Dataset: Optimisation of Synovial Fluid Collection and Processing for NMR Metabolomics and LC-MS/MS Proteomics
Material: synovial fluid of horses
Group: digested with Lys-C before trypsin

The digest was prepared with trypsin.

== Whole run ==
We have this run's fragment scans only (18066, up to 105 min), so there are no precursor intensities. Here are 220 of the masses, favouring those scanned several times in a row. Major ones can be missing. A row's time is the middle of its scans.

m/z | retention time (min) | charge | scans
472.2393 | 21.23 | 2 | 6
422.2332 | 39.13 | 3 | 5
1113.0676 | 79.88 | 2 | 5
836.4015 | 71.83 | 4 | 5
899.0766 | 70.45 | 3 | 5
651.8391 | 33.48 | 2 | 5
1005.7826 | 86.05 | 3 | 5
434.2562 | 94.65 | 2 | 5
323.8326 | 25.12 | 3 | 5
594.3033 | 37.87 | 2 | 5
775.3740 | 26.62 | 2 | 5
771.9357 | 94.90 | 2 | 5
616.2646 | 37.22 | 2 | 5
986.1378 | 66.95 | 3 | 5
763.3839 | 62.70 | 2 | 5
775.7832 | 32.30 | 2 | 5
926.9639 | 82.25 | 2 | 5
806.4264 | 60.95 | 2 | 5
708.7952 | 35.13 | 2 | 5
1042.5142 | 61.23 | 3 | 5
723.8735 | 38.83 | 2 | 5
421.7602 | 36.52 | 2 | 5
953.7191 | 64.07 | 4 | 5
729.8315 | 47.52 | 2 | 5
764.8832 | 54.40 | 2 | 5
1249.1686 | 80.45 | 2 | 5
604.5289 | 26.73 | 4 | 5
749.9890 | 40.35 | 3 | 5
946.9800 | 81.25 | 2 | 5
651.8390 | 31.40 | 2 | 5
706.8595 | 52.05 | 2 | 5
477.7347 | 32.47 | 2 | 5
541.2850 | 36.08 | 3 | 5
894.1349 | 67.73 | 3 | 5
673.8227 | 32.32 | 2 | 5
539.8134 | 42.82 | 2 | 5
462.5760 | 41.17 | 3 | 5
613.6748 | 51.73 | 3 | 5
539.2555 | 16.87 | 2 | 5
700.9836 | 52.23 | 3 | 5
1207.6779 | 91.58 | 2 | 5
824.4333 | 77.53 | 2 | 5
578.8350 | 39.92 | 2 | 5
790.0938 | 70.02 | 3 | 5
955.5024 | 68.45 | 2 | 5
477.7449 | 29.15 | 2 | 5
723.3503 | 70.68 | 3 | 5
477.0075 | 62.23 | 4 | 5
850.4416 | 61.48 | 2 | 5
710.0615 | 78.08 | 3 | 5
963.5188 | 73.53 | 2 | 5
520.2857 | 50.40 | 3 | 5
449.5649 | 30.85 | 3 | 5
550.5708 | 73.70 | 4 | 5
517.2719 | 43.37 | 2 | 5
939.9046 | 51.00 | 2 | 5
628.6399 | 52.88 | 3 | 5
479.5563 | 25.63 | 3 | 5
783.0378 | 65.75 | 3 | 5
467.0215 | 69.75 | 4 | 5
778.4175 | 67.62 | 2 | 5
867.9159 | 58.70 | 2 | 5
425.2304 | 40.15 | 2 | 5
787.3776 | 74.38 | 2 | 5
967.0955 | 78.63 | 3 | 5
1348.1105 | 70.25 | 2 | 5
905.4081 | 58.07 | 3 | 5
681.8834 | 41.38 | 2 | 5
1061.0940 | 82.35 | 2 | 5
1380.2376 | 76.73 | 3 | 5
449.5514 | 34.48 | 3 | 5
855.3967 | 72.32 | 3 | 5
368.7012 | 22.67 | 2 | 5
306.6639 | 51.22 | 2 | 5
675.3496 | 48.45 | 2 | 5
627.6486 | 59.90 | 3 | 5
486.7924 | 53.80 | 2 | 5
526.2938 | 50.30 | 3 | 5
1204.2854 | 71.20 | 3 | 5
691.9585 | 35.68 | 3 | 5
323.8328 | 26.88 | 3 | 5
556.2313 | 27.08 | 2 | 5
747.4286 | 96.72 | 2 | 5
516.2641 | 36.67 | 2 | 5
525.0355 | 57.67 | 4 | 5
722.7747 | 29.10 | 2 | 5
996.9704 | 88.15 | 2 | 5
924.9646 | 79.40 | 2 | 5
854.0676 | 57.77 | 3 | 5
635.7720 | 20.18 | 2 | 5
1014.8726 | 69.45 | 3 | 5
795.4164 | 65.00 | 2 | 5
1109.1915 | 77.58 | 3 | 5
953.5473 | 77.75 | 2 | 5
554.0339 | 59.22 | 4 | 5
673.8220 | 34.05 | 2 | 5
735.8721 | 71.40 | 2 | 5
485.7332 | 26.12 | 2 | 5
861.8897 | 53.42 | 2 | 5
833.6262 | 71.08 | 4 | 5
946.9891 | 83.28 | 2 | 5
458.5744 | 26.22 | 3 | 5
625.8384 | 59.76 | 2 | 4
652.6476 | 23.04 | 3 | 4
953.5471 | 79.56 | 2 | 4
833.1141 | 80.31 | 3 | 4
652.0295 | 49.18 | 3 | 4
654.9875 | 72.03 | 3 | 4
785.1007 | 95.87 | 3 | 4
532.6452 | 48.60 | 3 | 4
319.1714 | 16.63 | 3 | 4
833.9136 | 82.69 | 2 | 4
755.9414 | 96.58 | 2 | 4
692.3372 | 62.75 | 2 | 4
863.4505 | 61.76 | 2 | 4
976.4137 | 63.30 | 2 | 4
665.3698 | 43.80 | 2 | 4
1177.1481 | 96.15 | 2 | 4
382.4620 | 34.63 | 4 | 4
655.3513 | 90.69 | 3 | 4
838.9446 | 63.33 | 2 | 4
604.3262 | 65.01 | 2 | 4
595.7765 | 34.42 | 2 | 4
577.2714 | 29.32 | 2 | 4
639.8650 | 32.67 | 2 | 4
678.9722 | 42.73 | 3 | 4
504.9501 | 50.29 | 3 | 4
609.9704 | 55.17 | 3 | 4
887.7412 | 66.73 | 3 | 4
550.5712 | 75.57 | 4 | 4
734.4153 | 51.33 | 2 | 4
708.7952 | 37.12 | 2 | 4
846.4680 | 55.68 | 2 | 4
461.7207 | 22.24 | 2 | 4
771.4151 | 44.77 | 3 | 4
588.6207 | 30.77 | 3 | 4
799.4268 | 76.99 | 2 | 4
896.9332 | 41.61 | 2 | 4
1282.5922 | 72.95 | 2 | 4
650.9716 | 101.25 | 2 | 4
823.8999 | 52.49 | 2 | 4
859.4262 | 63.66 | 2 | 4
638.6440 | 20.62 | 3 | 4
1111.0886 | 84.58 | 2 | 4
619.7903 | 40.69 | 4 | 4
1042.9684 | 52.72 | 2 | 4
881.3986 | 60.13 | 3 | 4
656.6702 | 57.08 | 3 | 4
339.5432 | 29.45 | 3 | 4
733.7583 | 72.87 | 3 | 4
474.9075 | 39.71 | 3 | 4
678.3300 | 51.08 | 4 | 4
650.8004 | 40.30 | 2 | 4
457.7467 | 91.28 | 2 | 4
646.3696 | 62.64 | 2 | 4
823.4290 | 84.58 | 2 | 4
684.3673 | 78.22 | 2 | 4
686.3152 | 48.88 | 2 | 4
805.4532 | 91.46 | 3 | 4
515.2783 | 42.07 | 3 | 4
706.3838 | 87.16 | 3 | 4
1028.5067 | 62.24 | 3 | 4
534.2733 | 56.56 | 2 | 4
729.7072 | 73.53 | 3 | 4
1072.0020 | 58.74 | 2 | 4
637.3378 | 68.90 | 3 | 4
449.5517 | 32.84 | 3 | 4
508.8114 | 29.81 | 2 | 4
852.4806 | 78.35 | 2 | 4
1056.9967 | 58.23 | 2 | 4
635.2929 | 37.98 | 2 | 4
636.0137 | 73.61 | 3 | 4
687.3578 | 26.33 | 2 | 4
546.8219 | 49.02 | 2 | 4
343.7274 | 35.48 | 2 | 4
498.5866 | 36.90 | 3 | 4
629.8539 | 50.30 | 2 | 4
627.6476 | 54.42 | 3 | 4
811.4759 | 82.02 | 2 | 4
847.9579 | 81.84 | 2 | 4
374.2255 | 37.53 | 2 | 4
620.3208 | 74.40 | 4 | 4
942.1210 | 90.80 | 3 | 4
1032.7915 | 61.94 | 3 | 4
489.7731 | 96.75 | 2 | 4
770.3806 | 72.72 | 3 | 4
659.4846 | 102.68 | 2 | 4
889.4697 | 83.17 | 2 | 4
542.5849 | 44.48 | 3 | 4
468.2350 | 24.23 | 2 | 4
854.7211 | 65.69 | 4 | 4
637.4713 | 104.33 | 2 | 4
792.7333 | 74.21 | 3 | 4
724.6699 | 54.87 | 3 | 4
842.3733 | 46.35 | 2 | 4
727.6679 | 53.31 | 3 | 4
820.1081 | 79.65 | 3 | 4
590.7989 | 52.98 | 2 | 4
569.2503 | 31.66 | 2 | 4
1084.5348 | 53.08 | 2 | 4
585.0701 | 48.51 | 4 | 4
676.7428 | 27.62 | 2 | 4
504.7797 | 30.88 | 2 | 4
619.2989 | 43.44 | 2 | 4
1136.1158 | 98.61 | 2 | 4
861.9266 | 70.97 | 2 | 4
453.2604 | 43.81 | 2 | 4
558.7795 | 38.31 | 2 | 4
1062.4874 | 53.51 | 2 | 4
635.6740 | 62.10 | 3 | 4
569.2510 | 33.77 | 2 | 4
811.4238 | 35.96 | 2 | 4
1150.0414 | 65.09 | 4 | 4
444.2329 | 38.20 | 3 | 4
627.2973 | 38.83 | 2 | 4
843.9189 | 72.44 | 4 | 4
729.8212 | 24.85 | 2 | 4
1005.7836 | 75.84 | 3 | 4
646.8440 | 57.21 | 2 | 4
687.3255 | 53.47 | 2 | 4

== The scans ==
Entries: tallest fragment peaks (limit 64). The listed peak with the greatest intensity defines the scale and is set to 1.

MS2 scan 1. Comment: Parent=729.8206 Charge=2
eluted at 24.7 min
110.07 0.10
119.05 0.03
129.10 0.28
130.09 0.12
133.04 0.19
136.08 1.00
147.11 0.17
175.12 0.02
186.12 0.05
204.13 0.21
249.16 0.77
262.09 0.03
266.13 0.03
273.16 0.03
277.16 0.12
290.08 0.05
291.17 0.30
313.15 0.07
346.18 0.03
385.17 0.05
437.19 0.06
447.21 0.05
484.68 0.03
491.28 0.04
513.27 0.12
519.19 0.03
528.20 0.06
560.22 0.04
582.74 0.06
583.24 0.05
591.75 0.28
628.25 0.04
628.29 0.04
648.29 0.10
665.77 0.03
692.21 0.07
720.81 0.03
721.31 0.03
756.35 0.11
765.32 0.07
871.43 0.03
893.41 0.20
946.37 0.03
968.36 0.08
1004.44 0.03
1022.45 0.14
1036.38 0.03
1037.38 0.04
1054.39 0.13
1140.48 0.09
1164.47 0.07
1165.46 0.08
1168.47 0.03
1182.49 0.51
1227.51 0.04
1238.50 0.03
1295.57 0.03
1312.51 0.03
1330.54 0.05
Peak labels:
- y1, 147.11
- y2, 204.13
- y3, 291.17
- y5, 491.28
- y6, 628.29
- y7, 756.35
- y8, 893.41
- y8 2+, 447.21
- y9, 1022.45
- y10, 1182.49
- y10 2+, 591.75
- y11, 1295.57
- y11 2+, 648.29
- b2, 277.16
- b3, 437.19
- b7, 968.36
- b7 2+, 484.68
- b8 2+, 528.20
- b9, 1168.47
- b10 2+, 628.25
- y1-H2O, 129.10
- y1-NH3, 130.09
- y2-H2O, 186.12
- y3-H2O, 273.16
- y9-H2O, 1004.44
- y10-H2O, 1164.47
- y10-NH3, 1165.46
- y10-H2O 2+, 582.74
- y10-NH3 2+, 583.24
- b8-H2O, 1037.38
- b8-H2O 2+, 519.19
- a2, 249.16
- a9, 1140.48
- prec-H2O 2+, 720.81
- prec-NH3 2+, 721.31
- int C(cam)E-CO, 262.09
- int HQ, 266.13
- int C(cam)E, 290.08
- H immonium, 110.07
- C(cam) immonium, 133.04
- Y immonium, 136.08
Assignment: YIC(cam)EHQDSISGK with a sodium ion in place of a proton (+21.982 Da) (unlocalised)
Confidence: 90%
From: Albumin (ALB, P35747)

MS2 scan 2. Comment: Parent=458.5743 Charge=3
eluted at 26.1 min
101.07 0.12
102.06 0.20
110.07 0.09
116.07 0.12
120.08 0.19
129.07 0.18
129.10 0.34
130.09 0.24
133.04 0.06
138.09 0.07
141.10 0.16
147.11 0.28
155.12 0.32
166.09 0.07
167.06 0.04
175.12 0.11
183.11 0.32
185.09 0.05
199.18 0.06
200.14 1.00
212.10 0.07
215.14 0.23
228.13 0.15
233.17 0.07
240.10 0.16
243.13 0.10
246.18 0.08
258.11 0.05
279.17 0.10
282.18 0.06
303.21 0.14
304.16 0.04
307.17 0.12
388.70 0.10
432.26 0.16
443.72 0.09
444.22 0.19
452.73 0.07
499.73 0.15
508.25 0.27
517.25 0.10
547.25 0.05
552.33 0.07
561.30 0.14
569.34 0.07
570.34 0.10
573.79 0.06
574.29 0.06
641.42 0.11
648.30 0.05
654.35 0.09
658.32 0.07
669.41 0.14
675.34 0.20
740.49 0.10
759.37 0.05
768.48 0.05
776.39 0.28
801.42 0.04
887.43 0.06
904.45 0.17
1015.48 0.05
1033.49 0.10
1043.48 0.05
Peak labels:
- y1, 147.11
- y2, 303.21
- y3, 432.26
- y4, 561.30
- y5, 675.34
- y6, 776.39
- y6 2+, 388.70
- y7, 904.45
- y7 2+, 452.73
- y8, 1033.49
- y8 2+, 517.25
- y9 2+, 573.79
- b2, 228.13
- y1-H2O, 129.10
- y1-NH3, 130.09
- y5-NH3, 658.32
- y6-NH3, 759.37
- y7-NH3, 887.43
- y7-H2O 2+, 443.72
- y7-NH3 2+, 444.22
- y8-H2O, 1015.48
- y8-H2O 2+, 508.25
- a2, 200.14
- int IE-CO, 215.14
- int EQ-H2O, 240.10
- int IE, 243.13
- int EQ, 258.11
- Q immonium, 101.07
- E immonium, 102.06
- y9 2+ 13C, 574.29
Assignment: NLIEQTNEERK
Confidence: 99%
From: Clusterin (CLU, Q29482)

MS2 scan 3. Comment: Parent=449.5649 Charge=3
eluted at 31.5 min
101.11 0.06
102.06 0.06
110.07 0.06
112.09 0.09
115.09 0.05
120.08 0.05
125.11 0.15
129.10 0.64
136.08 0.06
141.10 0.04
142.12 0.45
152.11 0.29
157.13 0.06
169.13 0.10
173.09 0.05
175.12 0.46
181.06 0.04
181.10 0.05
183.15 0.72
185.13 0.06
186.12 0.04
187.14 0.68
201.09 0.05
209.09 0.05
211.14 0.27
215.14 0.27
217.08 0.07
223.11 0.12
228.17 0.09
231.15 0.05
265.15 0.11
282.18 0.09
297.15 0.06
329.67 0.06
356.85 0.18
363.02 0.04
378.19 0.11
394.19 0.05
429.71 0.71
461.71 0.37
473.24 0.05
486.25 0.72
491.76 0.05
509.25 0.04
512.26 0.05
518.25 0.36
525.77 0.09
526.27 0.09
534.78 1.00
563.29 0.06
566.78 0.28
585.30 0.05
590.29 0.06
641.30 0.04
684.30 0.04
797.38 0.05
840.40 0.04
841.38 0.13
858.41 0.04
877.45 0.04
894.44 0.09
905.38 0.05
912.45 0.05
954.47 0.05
Peak labels:
- y1, 175.12
- y4 2+, 297.15
- y7 2+, 461.71
- y8 2+, 518.25
- y9 2+, 566.78
- y9 3+, 378.19
- b2, 215.14
- y4-CH4SO 2+, 265.15
- y7-CH4SO, 858.41
- y7-NH3, 905.38
- y7-CH4SO 2+, 429.71
- y8-CH4SO 2+, 486.25
- y8-H2O 2+, 509.25
- y9-CH4SO 2+, 534.78
- a2, 187.14
- int PLA, 282.18
- E immonium, 102.06
- R-NH3 immonium, 112.09
Assignment: LTPLAEEM(ox)RDR
Confidence: 99%
From: Apolipoprotein A-I (APOA1, A0A9L0RR06)

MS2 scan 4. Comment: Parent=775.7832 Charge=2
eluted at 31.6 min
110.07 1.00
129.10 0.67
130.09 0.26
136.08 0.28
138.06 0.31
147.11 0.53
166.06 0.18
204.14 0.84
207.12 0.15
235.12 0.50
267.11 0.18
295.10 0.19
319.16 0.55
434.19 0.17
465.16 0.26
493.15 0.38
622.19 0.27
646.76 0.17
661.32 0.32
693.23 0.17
Peak labels:
- y1, 147.11
- y2, 204.14
- y3, 319.16
- y4, 434.19
- y11 2+, 646.76
- b4, 493.15
- b5, 622.19
- b6, 693.23
- y1-H2O, 129.10
- y1-NH3, 130.09
- a4, 465.16
- int PH-CO, 207.12
- int PH, 235.12
- int HE, 267.11
- H immonium, 110.07
- Y immonium, 136.08
Assignment: C(pyrocam)DPHEATC(cam)YDDGK
Confidence: 75%
From: Fibronectin (FN1, Q28377), if the peptide is right

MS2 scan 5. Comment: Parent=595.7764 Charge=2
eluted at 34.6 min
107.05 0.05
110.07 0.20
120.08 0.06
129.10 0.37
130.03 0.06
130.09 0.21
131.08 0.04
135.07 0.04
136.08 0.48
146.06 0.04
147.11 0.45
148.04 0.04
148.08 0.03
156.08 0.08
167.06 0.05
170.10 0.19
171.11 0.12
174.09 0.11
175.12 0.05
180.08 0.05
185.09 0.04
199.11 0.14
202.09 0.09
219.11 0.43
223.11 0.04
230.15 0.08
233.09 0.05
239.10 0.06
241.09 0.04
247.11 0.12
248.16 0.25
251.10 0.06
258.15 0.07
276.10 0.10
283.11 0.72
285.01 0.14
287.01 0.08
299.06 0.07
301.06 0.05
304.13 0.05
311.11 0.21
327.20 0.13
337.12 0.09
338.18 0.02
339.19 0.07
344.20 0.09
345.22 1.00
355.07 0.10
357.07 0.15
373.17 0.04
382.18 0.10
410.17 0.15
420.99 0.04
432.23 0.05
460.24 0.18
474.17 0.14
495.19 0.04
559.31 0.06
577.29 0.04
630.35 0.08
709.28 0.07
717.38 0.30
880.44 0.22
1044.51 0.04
Peak labels:
- y1, 147.11
- y2, 248.16
- y3, 345.22
- y4, 460.24
- y5, 559.31
- y6, 630.35
- y7, 717.38
- y8, 880.44
- b2, 311.11
- b3, 474.17
- y1-H2O, 129.10
- y1-NH3, 130.09
- y2-H2O, 230.15
- y3-H2O, 327.20
- b2-CH4SO, 247.11
- b3-CH4SO, 410.17
- a2, 283.11
- int AV, 171.11
- int PT, 199.11
- int YS-CO, 223.11
- int YS-H2O, 233.09
- int YS, 251.10
- int SAV, 258.15
- int SAVD, 373.17
- Y immonium, 136.08
Assignment: M(ox)YYSAVDPTK
Confidence: 99%
From: Ceruloplasmin (CP, F6PQ46)

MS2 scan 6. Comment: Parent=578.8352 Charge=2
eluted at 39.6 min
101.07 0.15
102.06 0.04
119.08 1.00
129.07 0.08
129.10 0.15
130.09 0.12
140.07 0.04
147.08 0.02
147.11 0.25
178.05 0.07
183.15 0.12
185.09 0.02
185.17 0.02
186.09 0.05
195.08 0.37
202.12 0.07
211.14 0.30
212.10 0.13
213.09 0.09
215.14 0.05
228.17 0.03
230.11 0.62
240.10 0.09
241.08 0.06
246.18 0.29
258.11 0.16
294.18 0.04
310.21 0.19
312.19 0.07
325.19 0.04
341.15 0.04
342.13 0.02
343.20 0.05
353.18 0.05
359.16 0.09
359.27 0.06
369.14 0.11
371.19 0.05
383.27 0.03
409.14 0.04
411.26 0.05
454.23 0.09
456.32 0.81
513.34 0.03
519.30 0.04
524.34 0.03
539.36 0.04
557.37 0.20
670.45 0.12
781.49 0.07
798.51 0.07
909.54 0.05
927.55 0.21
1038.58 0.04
Peak labels:
- y1, 147.11
- y2, 246.18
- y3, 359.27
- y4, 456.32
- y5, 557.37
- y6, 670.45
- y7, 798.51
- y8, 927.55
- b2, 230.11
- b3, 359.16
- y1-H2O, 129.10
- y1-NH3, 130.09
- y2-H2O, 228.17
- y5-H2O, 539.36
- y7-NH3, 781.49
- y8-H2O, 909.54
- y9-NH3, 1038.58
- y9-H2O 2+, 519.30
- b2-H2O, 212.10
- b2-NH3, 213.09
- b3-H2O, 341.15
- b3-NH3, 342.13
- a2, 202.12
- int PL-CO, 183.15
- int PL, 211.14
- int LT, 215.14
- int QE-H2O, 240.10
- int QE, 258.11
- int LTP-H2O, 294.18
- int PLV, 310.21
- int LTP, 312.19
- int QLT-H2O, 325.19
- int QLT, 343.20
- int EQL-H2O, 353.18
- int EQL, 371.19
- int TPLV, 411.26
- Q immonium, 101.07
- E immonium, 102.06
Assignment: TQEQLTPLVK
Confidence: 99%
From: Apolipoprotein A-II (APOA2, P83704)

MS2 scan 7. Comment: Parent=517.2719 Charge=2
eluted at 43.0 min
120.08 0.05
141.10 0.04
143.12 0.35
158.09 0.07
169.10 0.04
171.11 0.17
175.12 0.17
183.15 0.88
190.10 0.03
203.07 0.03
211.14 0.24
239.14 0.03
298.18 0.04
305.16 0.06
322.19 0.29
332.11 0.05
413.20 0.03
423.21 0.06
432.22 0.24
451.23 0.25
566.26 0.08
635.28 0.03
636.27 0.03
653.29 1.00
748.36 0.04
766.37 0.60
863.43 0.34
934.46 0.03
Peak labels:
- y1, 175.12
- y2, 322.19
- y3, 451.23
- y4, 566.26
- y5, 653.29
- y6, 766.37
- y7, 863.43
- y7 2+, 432.22
- y8, 934.46
- b2, 171.11
- y1-NH3, 158.09
- y2-NH3, 305.16
- y5-H2O, 635.28
- y5-NH3, 636.27
- y6-H2O, 748.36
- y7-H2O 2+, 423.21
- a2, 143.12
- int AP-CO, 141.10
- int AP, 169.10
- int PL-CO, 183.15
- int SD, 203.07
- int PL, 211.14
- int PLS, 298.18
- int SDE, 332.11
- int PLSD, 413.20
- F immonium, 120.08
Assignment: VAPLSDEFR
Confidence: 99%
From: Apolipoprotein A-I (APOA1, A0A3Q2KK07)

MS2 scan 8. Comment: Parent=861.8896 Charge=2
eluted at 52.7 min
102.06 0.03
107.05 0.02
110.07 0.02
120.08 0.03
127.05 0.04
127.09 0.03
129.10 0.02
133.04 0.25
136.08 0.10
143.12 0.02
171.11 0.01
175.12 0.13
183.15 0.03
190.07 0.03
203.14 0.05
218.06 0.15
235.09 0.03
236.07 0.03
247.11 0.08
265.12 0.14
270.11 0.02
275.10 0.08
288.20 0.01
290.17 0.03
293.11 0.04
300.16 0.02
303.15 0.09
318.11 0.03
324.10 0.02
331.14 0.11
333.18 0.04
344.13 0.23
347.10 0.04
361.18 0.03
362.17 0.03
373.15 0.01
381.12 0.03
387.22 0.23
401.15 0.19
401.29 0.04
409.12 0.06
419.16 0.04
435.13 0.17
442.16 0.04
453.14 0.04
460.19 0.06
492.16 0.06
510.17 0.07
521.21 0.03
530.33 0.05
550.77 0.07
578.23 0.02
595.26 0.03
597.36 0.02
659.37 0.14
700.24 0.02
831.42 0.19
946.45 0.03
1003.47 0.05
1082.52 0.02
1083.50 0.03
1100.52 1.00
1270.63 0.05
Peak labels:
- y1, 175.12
- y2, 288.20
- y3, 401.29
- y4, 530.33
- y5, 659.37
- y7, 831.42
- y8, 946.45
- y9, 1003.47
- y10, 1100.52
- y10 2+, 550.77
- y12, 1270.63
- b2, 293.11
- b3, 453.14
- b4, 510.17
- y10-H2O, 1082.52
- y10-NH3, 1083.50
- b2-H2O, 275.10
- b3-H2O, 435.13
- b4-H2O, 492.16
- a1, 102.06
- a2, 265.12
- int GI-CO, 143.12
- int GI, 171.11
- int C(cam)G-CO, 190.07
- int C(cam)G, 218.06
- int PGD, 270.11
- int YC(cam), 324.10
- int C(cam)GI, 331.14
- int YC(cam)G, 381.12
- int PGDGD, 442.16
- C(cam) immonium, 133.04
- Y immonium, 136.08
Assignment: EYC(cam)GIPGDGDEELLR
Confidence: 99%
From: Protein AMBP (AMBP, A0A5F5PEG5)

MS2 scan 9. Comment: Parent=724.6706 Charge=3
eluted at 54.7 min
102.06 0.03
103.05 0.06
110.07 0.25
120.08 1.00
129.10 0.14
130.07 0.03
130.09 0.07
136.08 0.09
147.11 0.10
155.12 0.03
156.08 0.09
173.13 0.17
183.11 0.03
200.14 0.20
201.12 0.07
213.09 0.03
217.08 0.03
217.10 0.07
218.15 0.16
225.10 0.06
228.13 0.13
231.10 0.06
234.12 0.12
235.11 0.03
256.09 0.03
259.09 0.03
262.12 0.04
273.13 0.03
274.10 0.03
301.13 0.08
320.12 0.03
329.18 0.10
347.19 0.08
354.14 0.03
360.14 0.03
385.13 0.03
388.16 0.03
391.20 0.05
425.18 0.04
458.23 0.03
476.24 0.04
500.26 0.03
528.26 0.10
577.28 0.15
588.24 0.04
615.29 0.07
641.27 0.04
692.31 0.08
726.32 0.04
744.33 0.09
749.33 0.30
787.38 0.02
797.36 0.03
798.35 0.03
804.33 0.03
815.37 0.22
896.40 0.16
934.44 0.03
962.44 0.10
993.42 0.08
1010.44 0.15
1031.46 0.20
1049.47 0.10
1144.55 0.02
Peak labels:
- y1, 147.11
- y2, 218.15
- y3, 347.19
- y4, 476.24
- y5, 577.28
- y6, 692.31
- y7, 749.33
- y8, 896.40
- y9, 1010.44
- b2, 228.13
- b3, 391.20
- b4, 528.26
- b5, 615.29
- b6, 744.33
- b7, 815.37
- b8, 962.44
- b9, 1049.47
- y1-H2O, 129.10
- y1-NH3, 130.09
- y2-NH3, 201.12
- y3-H2O, 329.18
- y4-H2O, 458.23
- y9-NH3, 993.42
- b6-H2O, 726.32
- b7-H2O, 797.36
- b9-H2O, 1031.46
- b10-H2O, 1144.55
- a2, 200.14
- a4, 500.26
- a7, 787.38
- a8, 934.44
- int TE-H2O, 213.09
- int SE, 217.08
- int FS-H2O, 217.10
- int HS, 225.10
- int TE, 231.10
- int NF-CO, 234.12
- int FS, 235.11
- int GDT-H2O, 256.09
- int EE, 259.09
- int NF, 262.12
- int YH-CO, 273.13
- int GDT, 274.10
- int YH, 301.13
- int FGD, 320.12
- int HSE, 354.14
- int TEE, 360.14
- int YHS, 388.16
- int HSEA, 425.18
- E immonium, 102.06
- H immonium, 110.07
- F immonium, 120.08
- Y immonium, 136.08
Assignment: NLYHSEAFSINFGDTEEAK
Confidence: 99%
From: a variant or close relative of Alpha-1-antiproteinase 2 (P38029)

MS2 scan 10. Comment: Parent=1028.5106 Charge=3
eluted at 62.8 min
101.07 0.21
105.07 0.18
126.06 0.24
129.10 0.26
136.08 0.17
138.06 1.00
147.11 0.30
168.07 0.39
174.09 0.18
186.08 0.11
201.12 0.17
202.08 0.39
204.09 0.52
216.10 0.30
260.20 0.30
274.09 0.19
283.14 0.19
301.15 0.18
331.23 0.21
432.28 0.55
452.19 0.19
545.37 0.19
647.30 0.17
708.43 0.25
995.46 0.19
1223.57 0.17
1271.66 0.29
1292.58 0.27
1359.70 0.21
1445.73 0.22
Peak labels:
- y1, 147.11
- y2, 260.20
- y3, 331.23
- y4, 432.28
- y5, 545.37
- y6, 708.43
- y11, 1271.66
- y13, 1445.73
- b2, 202.08
- b3, 301.15
- b9, 995.46
- b11, 1223.57
- y1-H2O, 129.10
- b3-H2O, 283.14
- b12-H2O, 1292.58
- b12-NH3 2+, 647.30
- a2, 174.09
- int LS, 201.12
- int SQ, 216.10
- Q immonium, 101.07
- Y immonium, 136.08
Assignment: NSVNELSHNVESISQSSSSNFQYITALK
Confidence: 90%
From: Fibrinogen beta chain (FGB, F6PH38)

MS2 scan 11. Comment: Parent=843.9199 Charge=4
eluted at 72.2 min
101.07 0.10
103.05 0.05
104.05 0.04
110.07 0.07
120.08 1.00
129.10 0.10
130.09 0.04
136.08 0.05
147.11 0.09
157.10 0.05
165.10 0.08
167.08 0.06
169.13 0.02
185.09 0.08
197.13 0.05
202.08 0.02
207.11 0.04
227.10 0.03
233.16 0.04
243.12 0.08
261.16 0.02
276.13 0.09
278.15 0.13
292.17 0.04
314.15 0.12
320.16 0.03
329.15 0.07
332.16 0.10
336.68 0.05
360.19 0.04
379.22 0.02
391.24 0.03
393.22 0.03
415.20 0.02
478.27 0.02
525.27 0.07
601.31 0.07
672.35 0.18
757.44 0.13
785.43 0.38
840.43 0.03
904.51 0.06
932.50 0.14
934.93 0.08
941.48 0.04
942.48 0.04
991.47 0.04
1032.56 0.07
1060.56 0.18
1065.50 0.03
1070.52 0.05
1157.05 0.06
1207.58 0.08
Peak labels:
- y1, 147.11
- y2, 278.15
- y3, 391.24
- y4, 478.27
- y7, 840.43
- y8, 941.48
- y9, 1070.52
- y10, 1207.58
- y17 2+, 934.93
- y18 2+, 991.47
- y21 2+, 1157.05
- b5, 601.31
- b6, 672.35
- b6 2+, 336.68
- b7, 785.43
- b7 2+, 393.22
- b8, 932.50
- b9, 1060.56
- y1-H2O, 129.10
- y1-NH3, 130.09
- a7, 757.44
- a8, 904.51
- a9, 1032.56
- int PS-CO, 157.10
- int PS-H2O, 167.08
- int PS, 185.09
- int NS, 202.08
- int PE, 227.10
- int LF-CO, 233.16
- int LF, 261.16
- int FQ, 276.13
- int PSF-H2O, 314.15
- int PSF, 332.16
- Q immonium, 101.07
- M immonium, 104.05
- H immonium, 110.07
- F immonium, 120.08
- y8 13C, 942.48
Assignment: FRAPEALFQPSFLGMESSGIHETTFNSIMK
Confidence: 99%
From: a variant or close relative of Actin, cytoplasmic 1 (ACTB, P60708)

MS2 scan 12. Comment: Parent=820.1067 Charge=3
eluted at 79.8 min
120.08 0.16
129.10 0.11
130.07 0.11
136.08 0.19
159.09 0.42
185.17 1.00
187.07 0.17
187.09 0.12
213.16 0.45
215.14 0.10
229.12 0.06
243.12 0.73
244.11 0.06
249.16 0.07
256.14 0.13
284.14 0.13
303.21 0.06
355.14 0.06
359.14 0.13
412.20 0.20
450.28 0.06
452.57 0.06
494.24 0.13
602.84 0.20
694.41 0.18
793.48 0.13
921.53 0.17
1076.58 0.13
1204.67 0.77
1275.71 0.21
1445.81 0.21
Peak labels:
- y2, 303.21
- y3, 450.28
- y5, 694.41
- y6, 793.48
- y7, 921.53
- y9, 1204.67
- y9 2+, 602.84
- y10, 1275.71
- y12, 1445.81
- b2, 213.16
- y1-H2O, 129.10
- a2, 185.17
- int EG, 187.07
- int VE, 229.12
- int GW, 244.11
- int PW-CO, 256.14
- int PW, 284.14
- int GWD, 359.14
- int PWQ, 412.20
- F immonium, 120.08
- W immonium, 159.09
Assignment: IVEGWDAELGLAPWQVMIFRK
Confidence: 90%
From: Prothrombin (F2, F7BFJ1)

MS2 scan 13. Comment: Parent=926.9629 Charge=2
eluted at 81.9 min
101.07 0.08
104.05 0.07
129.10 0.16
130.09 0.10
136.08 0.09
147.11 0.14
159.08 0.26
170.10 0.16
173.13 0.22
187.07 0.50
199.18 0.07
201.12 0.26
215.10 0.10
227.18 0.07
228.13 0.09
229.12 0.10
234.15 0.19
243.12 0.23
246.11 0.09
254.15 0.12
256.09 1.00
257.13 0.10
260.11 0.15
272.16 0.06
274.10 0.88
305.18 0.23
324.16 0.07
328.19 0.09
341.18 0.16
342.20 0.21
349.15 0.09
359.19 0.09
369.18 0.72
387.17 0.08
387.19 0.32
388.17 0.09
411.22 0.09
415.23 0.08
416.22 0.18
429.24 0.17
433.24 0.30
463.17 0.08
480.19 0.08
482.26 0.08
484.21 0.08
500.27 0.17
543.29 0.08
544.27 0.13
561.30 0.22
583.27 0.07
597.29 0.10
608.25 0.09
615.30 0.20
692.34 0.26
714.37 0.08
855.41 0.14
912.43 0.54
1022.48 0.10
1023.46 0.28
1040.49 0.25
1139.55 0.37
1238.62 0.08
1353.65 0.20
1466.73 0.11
Peak labels:
- y1, 147.11
- y2, 234.15
- y3, 305.18
- y4, 433.24
- y5, 561.30
- y6, 692.34
- y7, 855.41
- y8, 912.43
- y9, 1040.49
- y10, 1139.55
- y11, 1238.62
- y12, 1353.65
- y13, 1466.73
- b2, 187.07
- b3, 274.10
- b4, 387.19
- b5, 500.27
- b6, 615.30
- b7, 714.37
- y1-H2O, 129.10
- y1-NH3, 130.09
- y4-H2O, 415.23
- y4-NH3, 416.22
- y5-H2O, 543.29
- y5-NH3, 544.27
- y9-H2O, 1022.48
- y9-NH3, 1023.46
- b3-H2O, 256.09
- b4-H2O, 369.18
- b5-H2O, 482.26
- b6-H2O, 597.29
- a2, 159.08
- a3, 246.11
- a4, 359.19
- int SL-CO, 173.13
- int LL-CO, 199.18
- int SL, 201.12
- int DV, 215.10
- int LL, 227.18
- int VQ, 228.13
- int LD, 229.12
- int ASL-H2O, 254.15
- int QQ, 257.13
- int MQ, 260.11
- int ASL, 272.16
- int LDV, 328.19
- int LLD, 342.20
- int QGY, 349.15
- int MQQ, 388.17
- int SLLD, 429.24
- int QGYM, 480.19
- Q immonium, 101.07
- M immonium, 104.05
- Y immonium, 136.08
Assignment: DASLLDVVQGYMQQASK
Confidence: 99%
From: Apolipoprotein C-III (APOC3, P0DN28)

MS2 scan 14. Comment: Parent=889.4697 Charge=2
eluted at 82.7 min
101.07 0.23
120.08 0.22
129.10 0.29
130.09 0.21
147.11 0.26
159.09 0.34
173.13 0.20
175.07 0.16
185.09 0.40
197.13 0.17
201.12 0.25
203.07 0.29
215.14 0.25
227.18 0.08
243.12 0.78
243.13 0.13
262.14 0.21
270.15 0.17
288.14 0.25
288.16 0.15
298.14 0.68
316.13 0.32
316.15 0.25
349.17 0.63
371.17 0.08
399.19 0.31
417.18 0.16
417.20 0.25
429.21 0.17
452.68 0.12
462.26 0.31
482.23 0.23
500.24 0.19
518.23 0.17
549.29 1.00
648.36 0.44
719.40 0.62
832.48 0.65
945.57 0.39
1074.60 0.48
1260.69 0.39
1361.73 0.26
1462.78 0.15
Peak labels:
- y1, 147.11
- y2, 262.14
- y3, 349.17
- y4, 462.26
- y5, 549.29
- y6, 648.36
- y7, 719.40
- y8, 832.48
- y9, 945.57
- y10, 1074.60
- y11, 1260.69
- y12, 1361.73
- y13, 1462.78
- b2, 203.07
- b3, 316.15
- b4, 417.20
- y1-H2O, 129.10
- y1-NH3, 130.09
- b3-H2O, 298.14
- b4-H2O, 399.19
- b5-H2O, 500.24
- a2, 175.07
- a3, 288.16
- int SI-CO, 173.13
- int IT-H2O, 197.13
- int SI, 201.12
- int IT, 215.14
- int IL, 227.18
- int EI, 243.13
- int TW, 288.14
- int WE, 316.13
- int TWE, 417.18
- int WEI, 429.21
- int TTWE, 518.23
- W immonium, 159.09
Assignment: DSITTWEILAVSLSDK
Confidence: 99%
From: Complement C3 (C3, A0A9L0RG95)

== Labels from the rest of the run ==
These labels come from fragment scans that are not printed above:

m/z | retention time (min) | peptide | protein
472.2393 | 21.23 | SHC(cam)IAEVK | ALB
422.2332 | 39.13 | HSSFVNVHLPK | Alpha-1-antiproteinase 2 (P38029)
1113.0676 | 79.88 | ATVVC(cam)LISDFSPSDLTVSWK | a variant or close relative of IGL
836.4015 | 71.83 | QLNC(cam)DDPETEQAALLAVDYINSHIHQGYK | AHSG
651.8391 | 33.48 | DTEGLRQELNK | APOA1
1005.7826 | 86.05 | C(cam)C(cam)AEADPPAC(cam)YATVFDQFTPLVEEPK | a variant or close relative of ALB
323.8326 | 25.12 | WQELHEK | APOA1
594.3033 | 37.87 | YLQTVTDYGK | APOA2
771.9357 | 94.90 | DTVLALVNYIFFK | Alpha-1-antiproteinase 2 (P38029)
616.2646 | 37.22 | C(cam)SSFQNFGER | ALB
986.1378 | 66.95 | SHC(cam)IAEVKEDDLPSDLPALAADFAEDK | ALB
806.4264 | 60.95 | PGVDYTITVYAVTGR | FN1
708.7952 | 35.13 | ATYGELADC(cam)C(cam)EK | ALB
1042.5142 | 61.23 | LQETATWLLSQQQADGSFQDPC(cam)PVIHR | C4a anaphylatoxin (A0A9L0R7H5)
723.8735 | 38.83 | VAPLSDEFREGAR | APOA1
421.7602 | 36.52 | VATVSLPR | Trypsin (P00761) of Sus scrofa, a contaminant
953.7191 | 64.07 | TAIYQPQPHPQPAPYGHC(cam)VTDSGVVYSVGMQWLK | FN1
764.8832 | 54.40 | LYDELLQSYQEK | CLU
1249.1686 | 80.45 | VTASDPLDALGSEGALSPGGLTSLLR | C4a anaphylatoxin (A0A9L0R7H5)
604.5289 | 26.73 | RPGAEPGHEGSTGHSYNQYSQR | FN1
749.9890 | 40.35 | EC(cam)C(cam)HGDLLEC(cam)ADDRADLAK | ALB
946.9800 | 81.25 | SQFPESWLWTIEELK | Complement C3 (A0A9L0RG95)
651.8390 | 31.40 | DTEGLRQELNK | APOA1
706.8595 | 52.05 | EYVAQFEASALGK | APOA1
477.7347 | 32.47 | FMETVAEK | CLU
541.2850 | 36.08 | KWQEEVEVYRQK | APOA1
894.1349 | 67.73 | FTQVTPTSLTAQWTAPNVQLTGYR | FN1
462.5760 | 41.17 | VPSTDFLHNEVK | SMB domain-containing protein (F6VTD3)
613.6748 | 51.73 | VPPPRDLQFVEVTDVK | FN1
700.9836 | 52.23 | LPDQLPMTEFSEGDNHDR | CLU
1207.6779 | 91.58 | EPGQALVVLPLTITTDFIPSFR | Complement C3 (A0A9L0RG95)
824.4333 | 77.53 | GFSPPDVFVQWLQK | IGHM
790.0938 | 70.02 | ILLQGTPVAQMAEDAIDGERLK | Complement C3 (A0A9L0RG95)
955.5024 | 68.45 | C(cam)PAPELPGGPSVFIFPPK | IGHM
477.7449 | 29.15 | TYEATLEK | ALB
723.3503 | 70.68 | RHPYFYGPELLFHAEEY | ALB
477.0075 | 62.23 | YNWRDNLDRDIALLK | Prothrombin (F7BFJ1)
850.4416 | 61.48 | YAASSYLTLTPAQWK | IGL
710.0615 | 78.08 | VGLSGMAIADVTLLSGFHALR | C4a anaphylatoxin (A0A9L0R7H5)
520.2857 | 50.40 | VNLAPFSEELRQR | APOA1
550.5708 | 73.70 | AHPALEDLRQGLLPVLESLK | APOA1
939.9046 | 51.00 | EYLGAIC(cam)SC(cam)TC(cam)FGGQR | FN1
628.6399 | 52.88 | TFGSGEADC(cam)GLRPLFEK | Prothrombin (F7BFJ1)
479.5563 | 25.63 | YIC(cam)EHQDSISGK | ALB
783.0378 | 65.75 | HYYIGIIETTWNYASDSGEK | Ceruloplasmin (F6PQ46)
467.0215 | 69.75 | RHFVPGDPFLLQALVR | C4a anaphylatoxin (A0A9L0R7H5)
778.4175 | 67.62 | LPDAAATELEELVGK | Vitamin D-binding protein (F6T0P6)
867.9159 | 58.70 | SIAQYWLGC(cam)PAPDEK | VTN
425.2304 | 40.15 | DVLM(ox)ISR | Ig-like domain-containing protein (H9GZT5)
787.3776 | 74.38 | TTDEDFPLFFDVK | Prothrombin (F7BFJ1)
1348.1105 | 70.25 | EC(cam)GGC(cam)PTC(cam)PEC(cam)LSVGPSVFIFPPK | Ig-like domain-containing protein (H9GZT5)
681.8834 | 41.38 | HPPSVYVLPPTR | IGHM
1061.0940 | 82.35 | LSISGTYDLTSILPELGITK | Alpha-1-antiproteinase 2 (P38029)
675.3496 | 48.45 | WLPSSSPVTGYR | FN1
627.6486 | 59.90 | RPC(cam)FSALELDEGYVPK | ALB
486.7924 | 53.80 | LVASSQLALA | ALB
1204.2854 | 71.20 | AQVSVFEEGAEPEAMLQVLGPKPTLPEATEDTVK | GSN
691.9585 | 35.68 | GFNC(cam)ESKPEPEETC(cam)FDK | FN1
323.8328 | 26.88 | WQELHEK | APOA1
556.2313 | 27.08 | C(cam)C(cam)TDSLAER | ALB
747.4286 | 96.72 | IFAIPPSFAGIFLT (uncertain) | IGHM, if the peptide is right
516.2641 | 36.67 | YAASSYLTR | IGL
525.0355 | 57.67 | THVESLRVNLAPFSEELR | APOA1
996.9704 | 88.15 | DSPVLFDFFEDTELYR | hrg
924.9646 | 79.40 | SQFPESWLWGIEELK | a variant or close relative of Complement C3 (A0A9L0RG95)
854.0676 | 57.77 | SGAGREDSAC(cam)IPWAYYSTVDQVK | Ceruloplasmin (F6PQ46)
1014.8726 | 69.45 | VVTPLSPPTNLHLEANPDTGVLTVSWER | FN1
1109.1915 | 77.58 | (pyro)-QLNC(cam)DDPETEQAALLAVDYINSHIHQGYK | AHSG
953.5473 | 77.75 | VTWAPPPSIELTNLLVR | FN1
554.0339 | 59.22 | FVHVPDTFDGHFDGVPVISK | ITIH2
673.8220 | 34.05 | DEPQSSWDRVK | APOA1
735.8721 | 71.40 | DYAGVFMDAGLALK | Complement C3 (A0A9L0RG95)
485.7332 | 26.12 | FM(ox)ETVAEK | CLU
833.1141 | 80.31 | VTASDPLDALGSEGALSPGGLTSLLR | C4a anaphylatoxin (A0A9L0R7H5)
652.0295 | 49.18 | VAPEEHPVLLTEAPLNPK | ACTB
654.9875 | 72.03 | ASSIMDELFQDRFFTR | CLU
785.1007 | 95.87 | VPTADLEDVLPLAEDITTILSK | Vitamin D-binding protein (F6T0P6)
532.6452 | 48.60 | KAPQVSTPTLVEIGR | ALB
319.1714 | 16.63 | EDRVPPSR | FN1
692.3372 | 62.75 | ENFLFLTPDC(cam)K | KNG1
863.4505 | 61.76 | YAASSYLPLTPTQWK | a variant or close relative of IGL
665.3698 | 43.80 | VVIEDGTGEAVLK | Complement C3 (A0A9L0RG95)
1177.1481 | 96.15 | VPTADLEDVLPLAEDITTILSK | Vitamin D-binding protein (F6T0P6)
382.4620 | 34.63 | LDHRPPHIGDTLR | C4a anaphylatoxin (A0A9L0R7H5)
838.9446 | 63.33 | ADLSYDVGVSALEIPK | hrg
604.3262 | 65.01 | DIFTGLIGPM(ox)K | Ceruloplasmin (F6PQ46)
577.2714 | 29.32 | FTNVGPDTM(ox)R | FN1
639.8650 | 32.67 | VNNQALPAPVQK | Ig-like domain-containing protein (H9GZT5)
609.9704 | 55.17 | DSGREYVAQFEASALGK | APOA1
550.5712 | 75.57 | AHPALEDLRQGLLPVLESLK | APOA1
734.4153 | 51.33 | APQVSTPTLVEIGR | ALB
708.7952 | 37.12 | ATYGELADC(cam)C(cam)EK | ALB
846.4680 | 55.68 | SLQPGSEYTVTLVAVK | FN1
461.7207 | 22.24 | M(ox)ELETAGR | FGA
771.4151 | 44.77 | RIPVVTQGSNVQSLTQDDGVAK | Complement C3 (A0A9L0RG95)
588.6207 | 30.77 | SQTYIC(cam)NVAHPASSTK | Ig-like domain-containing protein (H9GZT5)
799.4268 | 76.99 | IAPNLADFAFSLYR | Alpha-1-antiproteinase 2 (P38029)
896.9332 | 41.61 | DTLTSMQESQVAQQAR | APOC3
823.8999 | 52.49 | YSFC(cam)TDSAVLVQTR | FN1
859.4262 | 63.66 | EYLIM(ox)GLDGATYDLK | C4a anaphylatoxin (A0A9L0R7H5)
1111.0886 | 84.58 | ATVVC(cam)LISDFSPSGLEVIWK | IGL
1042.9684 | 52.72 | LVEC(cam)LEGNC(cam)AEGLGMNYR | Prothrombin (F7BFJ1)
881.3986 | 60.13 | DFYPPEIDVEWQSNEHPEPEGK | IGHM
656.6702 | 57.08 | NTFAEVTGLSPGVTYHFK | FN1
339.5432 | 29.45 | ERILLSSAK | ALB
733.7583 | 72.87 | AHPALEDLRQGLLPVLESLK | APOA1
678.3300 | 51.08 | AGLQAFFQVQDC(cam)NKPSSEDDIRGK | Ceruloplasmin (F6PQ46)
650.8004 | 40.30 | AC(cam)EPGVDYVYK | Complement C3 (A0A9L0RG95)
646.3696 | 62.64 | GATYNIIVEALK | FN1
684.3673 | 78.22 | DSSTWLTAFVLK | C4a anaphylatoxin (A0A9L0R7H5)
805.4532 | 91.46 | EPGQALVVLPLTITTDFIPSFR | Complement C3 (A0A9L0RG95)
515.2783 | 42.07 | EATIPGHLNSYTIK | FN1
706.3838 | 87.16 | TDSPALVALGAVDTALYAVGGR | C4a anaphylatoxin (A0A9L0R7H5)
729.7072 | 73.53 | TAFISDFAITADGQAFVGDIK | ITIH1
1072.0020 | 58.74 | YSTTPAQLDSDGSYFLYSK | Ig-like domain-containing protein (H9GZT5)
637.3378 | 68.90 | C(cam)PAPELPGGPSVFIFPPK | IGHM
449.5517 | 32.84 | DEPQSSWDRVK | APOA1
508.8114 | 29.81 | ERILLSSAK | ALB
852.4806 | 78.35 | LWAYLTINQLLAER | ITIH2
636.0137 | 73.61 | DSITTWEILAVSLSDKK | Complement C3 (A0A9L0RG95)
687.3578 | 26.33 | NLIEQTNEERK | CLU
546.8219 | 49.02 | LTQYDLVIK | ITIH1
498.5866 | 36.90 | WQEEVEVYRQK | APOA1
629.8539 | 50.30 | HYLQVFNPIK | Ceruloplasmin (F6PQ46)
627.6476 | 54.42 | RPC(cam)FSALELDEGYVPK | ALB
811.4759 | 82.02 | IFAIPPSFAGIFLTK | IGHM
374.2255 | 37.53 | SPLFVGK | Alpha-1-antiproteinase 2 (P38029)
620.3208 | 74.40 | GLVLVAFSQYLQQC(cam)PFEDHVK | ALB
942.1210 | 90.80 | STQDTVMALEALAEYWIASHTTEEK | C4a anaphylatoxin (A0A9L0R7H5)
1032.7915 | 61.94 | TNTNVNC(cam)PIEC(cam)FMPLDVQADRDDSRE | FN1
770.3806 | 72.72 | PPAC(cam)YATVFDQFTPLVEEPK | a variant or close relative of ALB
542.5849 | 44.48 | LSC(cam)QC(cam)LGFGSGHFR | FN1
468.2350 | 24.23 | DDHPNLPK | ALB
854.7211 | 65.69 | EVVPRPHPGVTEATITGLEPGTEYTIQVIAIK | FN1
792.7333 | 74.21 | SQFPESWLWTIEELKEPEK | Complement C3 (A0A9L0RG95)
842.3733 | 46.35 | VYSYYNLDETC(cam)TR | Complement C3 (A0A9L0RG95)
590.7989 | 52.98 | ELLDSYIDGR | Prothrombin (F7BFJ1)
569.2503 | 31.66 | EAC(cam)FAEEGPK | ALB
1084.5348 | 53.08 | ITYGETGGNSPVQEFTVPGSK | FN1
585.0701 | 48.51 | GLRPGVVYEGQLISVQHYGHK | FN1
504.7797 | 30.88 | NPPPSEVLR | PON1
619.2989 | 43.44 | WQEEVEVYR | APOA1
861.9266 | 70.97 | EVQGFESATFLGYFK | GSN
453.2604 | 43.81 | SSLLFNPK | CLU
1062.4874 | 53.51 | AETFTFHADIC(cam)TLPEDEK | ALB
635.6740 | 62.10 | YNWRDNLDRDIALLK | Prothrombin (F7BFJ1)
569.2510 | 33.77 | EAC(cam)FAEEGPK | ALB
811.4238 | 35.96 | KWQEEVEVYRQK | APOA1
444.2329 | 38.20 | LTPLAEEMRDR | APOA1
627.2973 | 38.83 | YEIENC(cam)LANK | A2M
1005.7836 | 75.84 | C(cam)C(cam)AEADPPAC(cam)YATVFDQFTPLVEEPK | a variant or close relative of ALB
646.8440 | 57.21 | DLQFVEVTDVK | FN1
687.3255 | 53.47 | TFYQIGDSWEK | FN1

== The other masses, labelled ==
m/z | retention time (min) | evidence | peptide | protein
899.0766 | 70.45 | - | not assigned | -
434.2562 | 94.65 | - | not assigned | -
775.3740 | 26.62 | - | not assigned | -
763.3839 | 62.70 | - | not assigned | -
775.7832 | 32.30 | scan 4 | C(pyrocam)DPHEATC(cam)YDDGK (uncertain) | FN1, if the peptide is right
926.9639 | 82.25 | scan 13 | DASLLDVVQGYMQQASK | APOC3
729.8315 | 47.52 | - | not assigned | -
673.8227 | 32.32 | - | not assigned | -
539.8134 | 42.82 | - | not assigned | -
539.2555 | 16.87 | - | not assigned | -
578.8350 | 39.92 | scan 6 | TQEQLTPLVK | APOA2
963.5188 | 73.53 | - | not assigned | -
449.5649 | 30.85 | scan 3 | LTPLAEEM(ox)RDR | APOA1
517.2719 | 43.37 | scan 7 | VAPLSDEFR | APOA1
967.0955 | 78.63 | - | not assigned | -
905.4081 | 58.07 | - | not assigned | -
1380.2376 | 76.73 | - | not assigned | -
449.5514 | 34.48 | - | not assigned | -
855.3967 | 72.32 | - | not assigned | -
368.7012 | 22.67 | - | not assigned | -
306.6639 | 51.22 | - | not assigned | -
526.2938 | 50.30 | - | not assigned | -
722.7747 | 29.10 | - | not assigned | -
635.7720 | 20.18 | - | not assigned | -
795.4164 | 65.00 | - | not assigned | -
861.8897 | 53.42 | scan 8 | EYC(cam)GIPGDGDEELLR | AMBP
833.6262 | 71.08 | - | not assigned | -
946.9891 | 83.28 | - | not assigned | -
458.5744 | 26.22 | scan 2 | NLIEQTNEERK | CLU
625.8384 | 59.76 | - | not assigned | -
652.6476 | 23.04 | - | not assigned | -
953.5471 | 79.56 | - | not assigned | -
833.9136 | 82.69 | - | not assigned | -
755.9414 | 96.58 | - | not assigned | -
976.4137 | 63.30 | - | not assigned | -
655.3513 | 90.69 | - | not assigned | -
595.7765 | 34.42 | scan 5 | M(ox)YYSAVDPTK | Ceruloplasmin (F6PQ46)
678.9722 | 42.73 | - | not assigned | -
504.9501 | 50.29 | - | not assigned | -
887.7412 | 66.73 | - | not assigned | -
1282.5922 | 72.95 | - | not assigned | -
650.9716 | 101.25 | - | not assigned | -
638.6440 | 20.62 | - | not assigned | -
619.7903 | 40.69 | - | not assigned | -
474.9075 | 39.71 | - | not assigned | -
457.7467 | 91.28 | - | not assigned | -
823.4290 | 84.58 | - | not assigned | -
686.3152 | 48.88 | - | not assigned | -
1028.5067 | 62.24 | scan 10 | NSVNELSHNVESISQSSSSNFQYITALK | FGB
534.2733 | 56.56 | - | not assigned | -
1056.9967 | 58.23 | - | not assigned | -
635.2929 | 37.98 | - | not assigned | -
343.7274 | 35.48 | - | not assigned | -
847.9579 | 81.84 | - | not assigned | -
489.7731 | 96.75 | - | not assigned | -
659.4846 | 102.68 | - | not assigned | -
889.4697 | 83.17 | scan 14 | DSITTWEILAVSLSDK | Complement C3 (A0A9L0RG95)
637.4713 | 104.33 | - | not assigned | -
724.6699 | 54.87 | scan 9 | NLYHSEAFSINFGDTEEAK | a variant or close relative of Alpha-1-antiproteinase 2 (P38029)
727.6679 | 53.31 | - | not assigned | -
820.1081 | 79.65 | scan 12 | IVEGWDAELGLAPWQVMIFRK | Prothrombin (F7BFJ1)
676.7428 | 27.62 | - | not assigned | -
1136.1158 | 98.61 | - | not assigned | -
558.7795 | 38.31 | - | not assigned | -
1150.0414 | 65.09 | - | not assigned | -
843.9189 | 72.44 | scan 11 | FRAPEALFQPSFLGMESSGIHETTFNSIMK | a variant or close relative of ACTB
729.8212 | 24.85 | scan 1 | YIC(cam)EHQDSISGK and a sodium ion in place of a proton (+21.982 Da), position not fixed by the fragments | ALB

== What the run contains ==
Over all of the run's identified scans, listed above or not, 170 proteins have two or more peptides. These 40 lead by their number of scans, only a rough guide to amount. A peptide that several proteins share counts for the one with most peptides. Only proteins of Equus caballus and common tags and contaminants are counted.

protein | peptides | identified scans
Albumin (ALB, P35747) | 78 | 758
Apolipoprotein A-I (APOA1, A0A9L0RR06) | 47 | 482
Fibronectin (FN1, Q28377) | 107 | 395
Complement C3 (C3, A0A9L0RG95) | 127 | 339
C4a anaphylatoxin (LOC100059239, A0A9L0R7H5) | 93 | 268
Ceruloplasmin (CP, F6PQ46) | 53 | 194
Prothrombin (F2, F7BFJ1) | 43 | 165
Apolipoprotein B (APOB, A0A3Q2HRX3) | 105 | 130
Clusterin (CLU, Q29482) | 25 | 114
Inter-alpha-trypsin inhibitor heavy chain H1 (ITIH1, A0A9L0S1S1) | 31 | 92
Complement C5 (C5, A0A9L0RMF3) | 62 | 89
Complement factor H (CFH, F7E3H8) | 49 | 88
Fibrinogen alpha chain (FGA, A0A3Q2HTG2) | 36 | 87
Gelsolin (GSN, Q28372) | 31 | 86
Inter-alpha-trypsin inhibitor heavy chain 2 (ITIH2, F7DAF6) | 30 | 83
Plasminogen (PLG, A0A9L0SQ87) | 46 | 76
Immmunoglobulin lambda light chain variable region (IGL, A0A0A1E4B1) | 23 | 76
Apolipoprotein A-IV (APOA4, A0A5F5PEE6) | 38 | 71
Alpha-1-antiproteinase 2 (P38029) | 23 | 69
Alpha-2-HS-glycoprotein (AHSG, A0A5F5Q0V8) | 13 | 69
Alpha-2-macroglobulin (A2M, F6QAD8) | 45 | 68
Ig mu chain C region (IGHM, A0A3Q2H908) | 22 | 68
Actin, cytoplasmic 1 (ACTB, P60708) | 27 | 66
Pregnancy zone protein (LOC100061763, F6REX3) | 42 | 55
Vitamin D-binding protein (GC, F6T0P6) | 23 | 54
Inter-alpha-trypsin inhibitor heavy chain 4 (ITIH4, A0A3Q2H3F6) | 37 | 52
Thiol proteinase inhibitor (KNG1, A0A5F5PUE2) | 27 | 48
Fibrinogen beta chain (FGB, F6PH38) | 26 | 48
Fibrinogen gamma chain (FGG, F6W2Y1) | 23 | 48
Histidine-rich glycoprotein (hrg, A0A915VF08) | 20 | 48
Alpha-2-macroglobulin (A2M, F6RI47) | 36 | 45
SMB domain-containing protein (F6VTD3) | 18 | 44
Protein AMBP (AMBP, A0A5F5PEG5) | 15 | 44
Cartilage oligomeric matrix protein (COMP, F6U3D3) | 26 | 42
Serpin family D member 1 (SERPIND1, F7BM31) | 21 | 42
Apolipoprotein A-II (APOA2, P83704) | 5 | 42
Keratin, type II cytoskeletal 1 (KRT1, P04264, Homo sapiens), a common contaminant | 29 | 40
Complement C1s subcomponent (C1S, A0A9L0SXE9) | 26 | 40
Complement component 4 binding protein alpha (C4BPA, A0A3Q2HVB6) | 25 | 39
Immunoglobulin heavy constant mu (IGHM, H9GZQ9) | 15 | 39